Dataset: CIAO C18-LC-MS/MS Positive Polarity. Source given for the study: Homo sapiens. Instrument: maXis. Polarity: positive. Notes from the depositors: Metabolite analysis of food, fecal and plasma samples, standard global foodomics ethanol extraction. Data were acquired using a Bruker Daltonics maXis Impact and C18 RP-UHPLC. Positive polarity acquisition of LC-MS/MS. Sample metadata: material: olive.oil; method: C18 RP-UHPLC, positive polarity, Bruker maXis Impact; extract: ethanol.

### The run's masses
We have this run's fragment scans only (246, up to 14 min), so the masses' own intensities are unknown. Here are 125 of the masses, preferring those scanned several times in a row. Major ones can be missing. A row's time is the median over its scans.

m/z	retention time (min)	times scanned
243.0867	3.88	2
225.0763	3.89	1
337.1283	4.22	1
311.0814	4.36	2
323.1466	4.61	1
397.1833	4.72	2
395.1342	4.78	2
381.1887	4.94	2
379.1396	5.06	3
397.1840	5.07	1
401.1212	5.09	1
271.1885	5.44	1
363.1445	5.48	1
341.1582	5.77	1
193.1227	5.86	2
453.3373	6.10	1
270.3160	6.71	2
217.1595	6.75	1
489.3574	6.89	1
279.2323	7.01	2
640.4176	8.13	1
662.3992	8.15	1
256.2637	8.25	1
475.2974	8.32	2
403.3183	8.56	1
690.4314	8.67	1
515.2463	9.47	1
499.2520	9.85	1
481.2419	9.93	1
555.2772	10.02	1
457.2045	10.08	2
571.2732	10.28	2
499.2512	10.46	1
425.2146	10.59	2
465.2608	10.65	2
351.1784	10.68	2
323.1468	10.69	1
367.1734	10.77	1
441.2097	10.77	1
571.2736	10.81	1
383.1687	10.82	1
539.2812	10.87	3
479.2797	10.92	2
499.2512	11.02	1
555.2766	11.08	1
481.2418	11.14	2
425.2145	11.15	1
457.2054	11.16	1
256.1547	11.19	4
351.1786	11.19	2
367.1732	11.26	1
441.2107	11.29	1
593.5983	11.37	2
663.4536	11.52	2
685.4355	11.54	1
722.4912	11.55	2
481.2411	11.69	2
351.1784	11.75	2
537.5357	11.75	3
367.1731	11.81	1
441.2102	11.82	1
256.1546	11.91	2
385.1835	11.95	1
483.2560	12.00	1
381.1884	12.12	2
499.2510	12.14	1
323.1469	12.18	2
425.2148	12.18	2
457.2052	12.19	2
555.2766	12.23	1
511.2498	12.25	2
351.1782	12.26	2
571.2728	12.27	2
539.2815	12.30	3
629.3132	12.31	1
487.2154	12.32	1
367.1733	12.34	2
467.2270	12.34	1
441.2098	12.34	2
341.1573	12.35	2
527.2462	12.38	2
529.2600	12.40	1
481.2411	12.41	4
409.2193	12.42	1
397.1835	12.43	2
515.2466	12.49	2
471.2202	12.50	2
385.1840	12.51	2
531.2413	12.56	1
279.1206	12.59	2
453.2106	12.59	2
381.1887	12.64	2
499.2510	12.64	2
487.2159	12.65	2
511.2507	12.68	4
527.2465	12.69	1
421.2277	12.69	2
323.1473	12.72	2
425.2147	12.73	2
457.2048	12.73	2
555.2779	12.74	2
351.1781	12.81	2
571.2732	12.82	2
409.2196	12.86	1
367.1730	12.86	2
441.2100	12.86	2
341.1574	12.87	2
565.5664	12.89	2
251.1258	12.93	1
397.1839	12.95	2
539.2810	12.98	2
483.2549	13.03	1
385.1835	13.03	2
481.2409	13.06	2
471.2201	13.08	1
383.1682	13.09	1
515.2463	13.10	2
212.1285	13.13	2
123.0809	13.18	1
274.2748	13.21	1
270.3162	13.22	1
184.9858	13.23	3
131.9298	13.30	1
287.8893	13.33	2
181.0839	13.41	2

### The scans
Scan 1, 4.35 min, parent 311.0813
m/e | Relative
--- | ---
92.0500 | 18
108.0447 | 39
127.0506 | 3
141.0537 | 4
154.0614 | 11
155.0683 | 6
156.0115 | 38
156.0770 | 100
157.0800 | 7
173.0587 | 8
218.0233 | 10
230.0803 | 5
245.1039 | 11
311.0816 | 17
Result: Likely Sulfadimethoxine, COc1cc(NS(=O)(=O)c2ccc(N)cc2)nc(OC)n1 (C12H14N4O4S, [M+H]+). Confidence 0.79. Class: Benzene and substituted derivatives.
Assigned peaks:
92.0500 C6H6N+ (piece *c1ccc(N)cc1)
108.0447 C6H6NO+
154.0614 C6H8N3O2+ (piece *Nc1cc(OC)nc(OC)n1)
156.0115 C6H6NO2S+ (piece *S(=O)(=O)c1ccc(N)cc1)
156.0770 C6H10N3O2+ (piece *Nc1cc(OC)nc(OC)n1)
218.0233 C6H8N3O4S+ (piece *S(=O)(=O)Nc1cc(OC)nc(OC)n1)
245.1039 C12H13N4O2+ loss of H2O2S
311.0816 precursor
Chance of each structure for C12H14N4O4S [M+H]+:
Sulfadimethoxine, COc1cc(NS(=O)(=O)c2ccc(N)cc2)nc(OC)n1 (0.79)
sulphamoprine, COc1cc(OC)nc(NS(=O)(=O)c2ccc(N)cc2)n1 (0.09)
Sulfadoxine, COc1ncnc(NS(=O)(=O)c2ccc(N)cc2)c1OC (0.05)
other (0.07)

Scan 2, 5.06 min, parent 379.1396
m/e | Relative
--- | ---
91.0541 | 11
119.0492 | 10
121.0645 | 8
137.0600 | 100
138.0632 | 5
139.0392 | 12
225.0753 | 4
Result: Ion C19H23O8+, likely [M+H]+ of C19H22O8; structure open. Confidence 0.91. Class: Phenols.
Assigned peaks:
91.0541 C7H7+
119.0492 C8H7O+
139.0392 C7H7O3+
225.0753 C11H13O5+ loss of C8H10O3

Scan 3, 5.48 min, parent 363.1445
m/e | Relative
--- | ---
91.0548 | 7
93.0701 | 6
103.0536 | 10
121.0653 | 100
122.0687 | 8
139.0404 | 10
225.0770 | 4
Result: [M+H]+ of C19H22O7; a weak lead is COC(=O)C1=COC(C)C(C=O)C1CC(=O)OCCc1ccc(O)cc1 or something close to it. Confidence 0.51.
Assigned peaks:
91.0548 C7H7+
93.0701 C7H9+
103.0536 C8H7+

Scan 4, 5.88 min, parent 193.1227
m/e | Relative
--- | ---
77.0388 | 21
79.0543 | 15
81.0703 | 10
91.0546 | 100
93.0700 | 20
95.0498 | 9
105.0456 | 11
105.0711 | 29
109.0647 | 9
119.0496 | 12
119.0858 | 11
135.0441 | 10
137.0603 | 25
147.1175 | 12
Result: Tentatively Senkyunolide A, CCCCC1OC(=O)C2=C1CCC=C2 (C12H16O2, [M+H]+). Confidence 0.57.
Assigned peaks:
77.0388 C6H5+ loss of C6H12O2
79.0543 C6H7+ loss of C6H10O2
81.0703 C6H9+ loss of C6H8O2
91.0546 C7H7+ loss of C5H10O2
93.0700 C7H9+ loss of C5H8O2
95.0498 C6H7O+ loss of C6H10O
109.0647 C7H9O+ loss of C5H8O
119.0496 C8H7O+ loss of C4H10O
119.0858 C9H11+ loss of C3H6O2
135.0441 C8H7O2+ loss of C4H10
147.1175 C11H15+ loss of CH2O2
Chance of each structure for C12H16O2 [M+H]+:
Senkyunolide A, CCCCC1OC(=O)C2=C1CCC=C2 (0.57)
3-butan-2-yl-4,5-dihydro-3H-2-benzofuran-1-one, CCC(C)C1OC(=O)C2=C1CCC=C2 (0.05)
other (0.38)

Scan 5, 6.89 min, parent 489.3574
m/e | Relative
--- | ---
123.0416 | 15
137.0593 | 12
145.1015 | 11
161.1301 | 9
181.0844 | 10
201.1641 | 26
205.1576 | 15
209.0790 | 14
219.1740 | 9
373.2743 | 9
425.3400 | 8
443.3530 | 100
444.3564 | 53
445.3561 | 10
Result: Likely euscaphic acid, CC1CCC2(C(=O)O)CCC3(C)C(=CCC4C5(C)CC(O)C(O)C(C)(C)C5CCC43C)C2C1(C)O or a close isomer (C30H48O5, [M+H]+). Confidence 0.81.
Assigned peaks:
145.1015 C11H13+
201.1641 C15H21+
205.1576 C14H21O+
219.1740 C15H23O+
373.2743 C24H37O3+ loss of C6H12O2
425.3400 C29H45O2+ loss of CH2O2 + H2O
443.3530 C29H47O3+ loss of CH2O2
444.3564 C29H48O3+•
Chance of each structure for C30H48O5 [M+H]+:
euscaphic acid, CC1CCC2(C(=O)O)CCC3(C)C(=CCC4C5(C)CC(O)C(O)C(C)(C)C5CCC43C)C2C1(C)O (0.46)
Asiatic Acid, CC1CCC2(C(=O)O)CCC3(C)C(=CCC4C5(C)CC(O)C(O)C(C)(CO)C5CCC43C)C2C1C (0.15)
bayogenin, CC1(C)CCC2(C(=O)O)CCC3(C)C(=CCC4C5(C)CC(O)C(O)C(C)(CO)C5CCC43C)C2C1 (0.10)
arjunic acid, CC1(C)CCC2(C(=O)O)CCC3(C)C(=CCC4C5(C)CC(O)C(O)C(C)(C)C5CCC43C)C2C1O (0.06)
CC1C2=C3CCC4C5(C)CC(O)C(O)C(C)(C)C5CCC4(C)C3(C)CCC2(C(=O)O)CCC1(C)O (0.04)
other (0.19)

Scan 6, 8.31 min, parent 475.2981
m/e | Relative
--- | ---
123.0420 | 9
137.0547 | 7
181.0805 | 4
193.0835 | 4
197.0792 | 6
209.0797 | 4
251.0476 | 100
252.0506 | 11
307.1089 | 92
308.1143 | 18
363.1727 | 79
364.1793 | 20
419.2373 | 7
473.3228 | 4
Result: Ion C28H44O4P+, likely [M+H]+ of C28H43O4P; structure open. Confidence 0.88. Class: Organic phosphoric acids and derivatives.
Assigned peaks:
307.1089 C16H20O4P+ loss of C12H24
363.1727 C20H28O4P+ loss of C8H16
364.1793 C20H29O4P+•
419.2373 C24H36O4P+ loss of C4H8

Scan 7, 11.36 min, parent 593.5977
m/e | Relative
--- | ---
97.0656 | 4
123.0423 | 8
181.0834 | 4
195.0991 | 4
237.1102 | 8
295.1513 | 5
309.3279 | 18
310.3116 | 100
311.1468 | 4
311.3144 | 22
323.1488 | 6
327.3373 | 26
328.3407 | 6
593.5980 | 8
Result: [M+H]+ of C38H76N2O2; a weak lead is CCCCCCCCCCCCCCCCCC(=O)NCCNC(=O)CCCCCCCCCCCCCCCCC or something close to it. A better scan would help confirm this. Confidence 0.63.
Assigned peaks:
309.3279 C20H41N2+
310.3116 C20H40NO+
327.3373 C20H43N2O+
593.5980 precursor

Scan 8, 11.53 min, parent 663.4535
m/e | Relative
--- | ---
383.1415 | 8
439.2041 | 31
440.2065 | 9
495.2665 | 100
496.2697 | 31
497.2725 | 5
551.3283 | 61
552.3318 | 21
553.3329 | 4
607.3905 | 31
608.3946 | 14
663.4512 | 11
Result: Neutral formula C42H63O4P ([M+H]+); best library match Tris(2,4-di-tert-butylphenyl)phosphate, SMILES CC(C)(C)c1ccc(OP(=O)(Oc2ccc(C(C)(C)C)cc2C(C)(C)C)Oc2ccc(C(C)(C)C)cc2C(C)(C)C)c(C(C)(C)C)c1. Isomers are not excluded. Class: Organic acids and derivatives > Organic phosphoric acids and derivatives.
Assigned peaks:
383.1415 C22H24O4P+
439.2041 C26H32O4P+
495.2665 C30H40O4P+ loss of C12H24
551.3283 C34H48O4P+ loss of C8H16
607.3905 C38H56O4P+ loss of C4H8
663.4512 precursor

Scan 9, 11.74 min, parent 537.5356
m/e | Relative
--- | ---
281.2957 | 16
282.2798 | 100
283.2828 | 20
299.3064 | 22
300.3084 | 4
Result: [M+H]+ of C34H68N2O2; a weak lead is N-[2-(hexadecanoylamino)ethyl]hexadecanamide, CCCCCCCCCCCCCCCC(=O)NCCNC(=O)CCCCCCCCCCCCCCC or something close to it. Confidence 0.68. Class: Fatty Acyls.
Assigned peaks:
281.2957 C18H37N2+
282.2798 C18H36NO+
299.3064 C18H39N2O+

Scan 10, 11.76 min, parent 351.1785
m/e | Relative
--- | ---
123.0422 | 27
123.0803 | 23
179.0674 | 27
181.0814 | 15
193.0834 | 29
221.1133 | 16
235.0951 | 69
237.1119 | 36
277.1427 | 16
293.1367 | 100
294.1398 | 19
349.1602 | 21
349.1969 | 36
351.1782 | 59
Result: Ion C17H28NaO6+, likely [M+Na]+ of C17H28O6; structure open. Confidence 0.81.
Assigned peaks:
221.1133 C11H18NaO3+ loss of C6H10O3
235.0951 C11H16NaO4+ loss of C6H12O2
351.1782 precursor

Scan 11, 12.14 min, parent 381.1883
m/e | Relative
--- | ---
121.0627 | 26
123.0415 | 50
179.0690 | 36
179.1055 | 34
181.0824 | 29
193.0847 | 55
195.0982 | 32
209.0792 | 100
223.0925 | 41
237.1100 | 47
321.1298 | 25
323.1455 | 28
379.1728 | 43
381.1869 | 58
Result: Ion C18H30NaO7+, likely [M+Na]+ of C18H30O7; structure open. Confidence 0.92.
Assigned peaks:
179.1055 C11H15O2+
321.1298 C15H22NaO6+ loss of C3H8O
323.1455 C15H24NaO6+ loss of C3H6O
381.1869 precursor

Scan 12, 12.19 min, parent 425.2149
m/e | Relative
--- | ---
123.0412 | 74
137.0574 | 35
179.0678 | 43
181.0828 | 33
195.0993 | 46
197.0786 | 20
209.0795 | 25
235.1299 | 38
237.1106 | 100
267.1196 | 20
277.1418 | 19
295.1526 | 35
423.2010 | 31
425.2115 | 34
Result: Ion C20H34NaO8+, likely [M+Na]+ of C20H34O8; structure open. Confidence 0.90.
Assigned peaks:
277.1418 C14H22NaO4+ loss of C6H12O4
425.2115 precursor

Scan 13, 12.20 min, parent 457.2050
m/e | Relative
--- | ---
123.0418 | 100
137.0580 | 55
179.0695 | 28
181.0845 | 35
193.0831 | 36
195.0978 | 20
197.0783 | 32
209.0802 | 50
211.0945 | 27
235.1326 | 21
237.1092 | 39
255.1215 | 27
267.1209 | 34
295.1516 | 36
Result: Ion C20H34NaO10+, likely [M+Na]+ of C20H34O10; structure open. Confidence 0.83.
Assigned peaks:
211.0945 C9H16NaO4+

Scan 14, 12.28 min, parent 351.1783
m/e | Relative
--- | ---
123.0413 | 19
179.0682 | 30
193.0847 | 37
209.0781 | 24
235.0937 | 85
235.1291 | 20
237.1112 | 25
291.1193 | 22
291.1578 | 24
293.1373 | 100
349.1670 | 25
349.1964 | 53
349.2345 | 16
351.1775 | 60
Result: Ion C17H28NaO6+, likely [M+Na]+ of C17H28O6; structure open. Confidence 0.82.
Assigned peaks:
235.0937 C11H16NaO4+ loss of C6H12O2
291.1193 C14H20NaO5+ loss of C3H8O
351.1775 precursor

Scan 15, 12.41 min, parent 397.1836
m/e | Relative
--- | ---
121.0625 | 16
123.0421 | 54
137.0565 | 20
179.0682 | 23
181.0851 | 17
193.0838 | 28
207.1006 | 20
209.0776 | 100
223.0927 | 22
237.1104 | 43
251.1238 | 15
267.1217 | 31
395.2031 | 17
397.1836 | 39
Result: Ion C18H30NaO8+, likely [M+Na]+ of C18H30O8; structure open. Confidence 0.87.
Assigned peaks:
207.1006 C12H15O3+
251.1238 C12H20NaO4+ loss of C6H10O4
397.1836 precursor

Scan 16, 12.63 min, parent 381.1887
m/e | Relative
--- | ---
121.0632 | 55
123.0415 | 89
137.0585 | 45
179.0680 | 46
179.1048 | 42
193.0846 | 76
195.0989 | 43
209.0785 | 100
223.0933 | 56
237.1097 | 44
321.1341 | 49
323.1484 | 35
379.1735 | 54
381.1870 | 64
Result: Ion C18H30NaO7+, likely [M+Na]+ of C18H30O7; structure open. A better scan would help confirm this. Confidence 0.83.
Assigned peaks:
179.1048 C9H16NaO2+
381.1870 precursor

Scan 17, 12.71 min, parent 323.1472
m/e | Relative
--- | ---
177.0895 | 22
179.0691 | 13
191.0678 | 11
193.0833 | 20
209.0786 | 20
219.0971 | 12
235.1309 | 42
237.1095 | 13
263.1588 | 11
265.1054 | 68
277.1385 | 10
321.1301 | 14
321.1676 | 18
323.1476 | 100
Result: Ion C15H24NaO6+, likely [M+Na]+ of C15H24O6; structure open. Confidence 0.84.
Assigned peaks:
191.0678 C9H12NaO3+ loss of C6H12O3
323.1476 precursor

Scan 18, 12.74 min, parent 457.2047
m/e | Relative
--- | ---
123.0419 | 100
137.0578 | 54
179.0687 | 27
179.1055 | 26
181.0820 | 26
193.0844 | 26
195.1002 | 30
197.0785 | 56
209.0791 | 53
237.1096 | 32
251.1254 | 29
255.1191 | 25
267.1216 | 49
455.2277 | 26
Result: Ion C20H34NaO10+, likely [M+Na]+ of C20H34O10; structure open. Confidence 0.82.
Assigned peaks:
179.1055 C11H15O2+
251.1254 C12H20NaO4+
255.1191 C11H20NaO5+

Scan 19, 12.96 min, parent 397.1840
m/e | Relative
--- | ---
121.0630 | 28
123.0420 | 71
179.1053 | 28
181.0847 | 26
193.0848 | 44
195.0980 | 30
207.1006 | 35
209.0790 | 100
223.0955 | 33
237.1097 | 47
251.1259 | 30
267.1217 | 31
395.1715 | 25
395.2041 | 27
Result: Ion C18H30NaO8+, likely [M+Na]+ of C18H30O8; structure open. Confidence 0.87.
Assigned peaks:
207.1006 C12H15O3+
251.1259 C12H20NaO4+ loss of C6H10O4

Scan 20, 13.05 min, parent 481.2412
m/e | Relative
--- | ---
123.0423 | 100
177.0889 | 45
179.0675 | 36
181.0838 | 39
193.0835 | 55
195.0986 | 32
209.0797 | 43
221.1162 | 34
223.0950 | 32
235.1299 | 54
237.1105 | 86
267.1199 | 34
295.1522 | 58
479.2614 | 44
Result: Ion C23H38NaO9+, likely [M+Na]+ of C23H38O9; structure open. A better scan would help confirm this. Confidence 0.74.

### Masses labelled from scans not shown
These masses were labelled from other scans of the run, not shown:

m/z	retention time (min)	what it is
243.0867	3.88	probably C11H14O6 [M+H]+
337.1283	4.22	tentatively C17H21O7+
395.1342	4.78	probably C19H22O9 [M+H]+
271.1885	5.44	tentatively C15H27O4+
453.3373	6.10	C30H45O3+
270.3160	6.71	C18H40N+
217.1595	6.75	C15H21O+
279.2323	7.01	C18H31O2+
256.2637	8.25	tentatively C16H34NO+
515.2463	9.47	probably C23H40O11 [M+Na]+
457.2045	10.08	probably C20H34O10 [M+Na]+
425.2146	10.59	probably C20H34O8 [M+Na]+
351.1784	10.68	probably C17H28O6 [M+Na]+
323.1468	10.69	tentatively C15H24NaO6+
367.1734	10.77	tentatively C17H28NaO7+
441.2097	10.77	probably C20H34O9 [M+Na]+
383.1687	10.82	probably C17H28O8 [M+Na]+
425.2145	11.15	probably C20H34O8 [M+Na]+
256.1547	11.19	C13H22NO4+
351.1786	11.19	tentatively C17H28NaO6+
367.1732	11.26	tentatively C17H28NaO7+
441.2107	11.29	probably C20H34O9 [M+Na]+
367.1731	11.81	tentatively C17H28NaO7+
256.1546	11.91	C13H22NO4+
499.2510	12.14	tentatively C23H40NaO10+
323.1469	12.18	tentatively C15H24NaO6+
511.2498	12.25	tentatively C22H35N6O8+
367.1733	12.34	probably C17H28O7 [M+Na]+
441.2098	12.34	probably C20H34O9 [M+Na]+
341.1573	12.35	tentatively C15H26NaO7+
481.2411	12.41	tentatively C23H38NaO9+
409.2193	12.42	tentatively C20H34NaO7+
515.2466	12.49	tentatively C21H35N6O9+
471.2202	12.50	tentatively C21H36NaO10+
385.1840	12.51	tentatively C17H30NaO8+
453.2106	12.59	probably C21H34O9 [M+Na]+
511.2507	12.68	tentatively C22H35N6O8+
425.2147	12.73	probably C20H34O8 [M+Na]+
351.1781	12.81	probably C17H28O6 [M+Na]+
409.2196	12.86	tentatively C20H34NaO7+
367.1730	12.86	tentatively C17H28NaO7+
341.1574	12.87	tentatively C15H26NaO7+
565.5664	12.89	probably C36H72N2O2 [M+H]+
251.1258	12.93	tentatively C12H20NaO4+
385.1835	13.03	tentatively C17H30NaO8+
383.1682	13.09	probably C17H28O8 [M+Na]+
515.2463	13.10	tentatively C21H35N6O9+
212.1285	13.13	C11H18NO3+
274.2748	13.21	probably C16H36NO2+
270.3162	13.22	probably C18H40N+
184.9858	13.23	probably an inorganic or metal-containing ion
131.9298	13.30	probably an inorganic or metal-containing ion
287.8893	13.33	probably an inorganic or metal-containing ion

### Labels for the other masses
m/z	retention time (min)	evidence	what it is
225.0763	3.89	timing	probably [M+H-H2O]+ of the molecule that gives 243.0867 (C11H14O6)
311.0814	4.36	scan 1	likely Sulfadimethoxine, C12H14N4O4S [M+H]+, often an added standard
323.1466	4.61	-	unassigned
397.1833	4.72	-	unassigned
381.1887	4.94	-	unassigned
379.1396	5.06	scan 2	probably C19H22O8 [M+H]+
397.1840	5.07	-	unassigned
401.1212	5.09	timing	probably [M+Na]+ of the molecule that gives 379.1396 (C19H22O8)
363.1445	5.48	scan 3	tentatively COC(=O)C1=COC(C)C(C=O)C1CC(=O)OCCc1ccc(O)cc1 or an isomer, C19H22O7 [M+H]+
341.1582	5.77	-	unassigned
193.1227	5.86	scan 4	tentatively Senkyunolide A, C12H16O2 [M+H]+
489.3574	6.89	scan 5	likely euscaphic acid or an isomer, C30H48O5 [M+H]+
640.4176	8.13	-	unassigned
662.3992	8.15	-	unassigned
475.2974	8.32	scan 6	probably C28H43O4P [M+H]+
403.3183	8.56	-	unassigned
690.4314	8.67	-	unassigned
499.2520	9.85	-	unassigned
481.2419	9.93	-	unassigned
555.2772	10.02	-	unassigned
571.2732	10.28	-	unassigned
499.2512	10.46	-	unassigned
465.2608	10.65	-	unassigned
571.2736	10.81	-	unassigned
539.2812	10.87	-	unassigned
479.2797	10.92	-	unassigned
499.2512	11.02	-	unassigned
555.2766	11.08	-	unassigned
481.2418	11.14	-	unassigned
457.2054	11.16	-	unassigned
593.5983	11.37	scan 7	tentatively CCCCCCCCCCCCCCCCCC(=O)NCCNC(=O)CCCCCCCCCCCCCCCCC or an isomer, C38H76N2O2 [M+H]+, usually a lab contaminant
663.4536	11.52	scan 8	putatively Tris(2,4-di-tert-butylphenyl)phosphate, C42H63O4P [M+H]+, usually a lab contaminant
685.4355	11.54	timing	probably [M+Na]+ of the molecule that gives 663.4536 (putatively Tris(2,4-di-tert-butylphenyl)phosphate), usually a lab contaminant
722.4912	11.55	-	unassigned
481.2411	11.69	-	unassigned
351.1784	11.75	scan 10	probably C17H28O6 [M+Na]+
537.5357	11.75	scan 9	tentatively N-[2-(hexadecanoylamino)ethyl]hexadecanamide or an isomer, C34H68N2O2 [M+H]+, usually a lab contaminant
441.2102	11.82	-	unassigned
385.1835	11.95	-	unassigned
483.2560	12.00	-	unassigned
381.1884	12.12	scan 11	probably C18H30O7 [M+Na]+
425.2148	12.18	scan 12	probably C20H34O8 [M+Na]+
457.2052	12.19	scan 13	probably C20H34O10 [M+Na]+
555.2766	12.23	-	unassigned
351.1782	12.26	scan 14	probably C17H28O6 [M+Na]+
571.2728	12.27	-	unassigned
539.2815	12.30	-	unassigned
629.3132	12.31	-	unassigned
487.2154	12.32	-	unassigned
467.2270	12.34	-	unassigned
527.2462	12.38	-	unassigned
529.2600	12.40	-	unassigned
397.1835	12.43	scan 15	probably C18H30O8 [M+Na]+
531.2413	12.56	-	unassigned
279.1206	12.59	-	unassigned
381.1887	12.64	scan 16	probably C18H30O7 [M+Na]+
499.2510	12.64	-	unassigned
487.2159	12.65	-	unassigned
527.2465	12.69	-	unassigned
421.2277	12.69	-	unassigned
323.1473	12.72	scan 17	probably C15H24O6 [M+Na]+
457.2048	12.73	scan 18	probably C20H34O10 [M+Na]+
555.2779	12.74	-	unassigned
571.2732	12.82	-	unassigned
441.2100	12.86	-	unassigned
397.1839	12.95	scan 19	probably C18H30O8 [M+Na]+
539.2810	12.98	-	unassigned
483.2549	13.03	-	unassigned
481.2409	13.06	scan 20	probably C23H38O9 [M+Na]+
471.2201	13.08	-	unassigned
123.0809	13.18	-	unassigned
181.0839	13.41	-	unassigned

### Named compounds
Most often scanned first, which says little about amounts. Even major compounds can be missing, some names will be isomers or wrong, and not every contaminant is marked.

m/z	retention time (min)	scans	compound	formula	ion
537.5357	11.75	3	tentatively N-[2-(hexadecanoylamino)ethyl]hexadecanamide or an isomer, usually a lab contaminant	C34H68N2O2	[M+H]+
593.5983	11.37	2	tentatively CCCCCCCCCCCCCCCCCC(=O)NCCNC(=O)CCCCCCCCCCCCCCCCC or an isomer, usually a lab contaminant	C38H76N2O2	[M+H]+
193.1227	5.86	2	tentatively Senkyunolide A	C12H16O2	[M+H]+
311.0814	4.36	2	likely Sulfadimethoxine, often an added standard	C12H14N4O4S	[M+H]+
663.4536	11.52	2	putatively Tris(2,4-di-tert-butylphenyl)phosphate, usually a lab contaminant	C42H63O4P	[M+H]+
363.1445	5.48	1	tentatively COC(=O)C1=COC(C)C(C=O)C1CC(=O)OCCc1ccc(O)cc1 or an isomer	C19H22O7	[M+H]+
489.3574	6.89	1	likely euscaphic acid or an isomer	C30H48O5	[M+H]+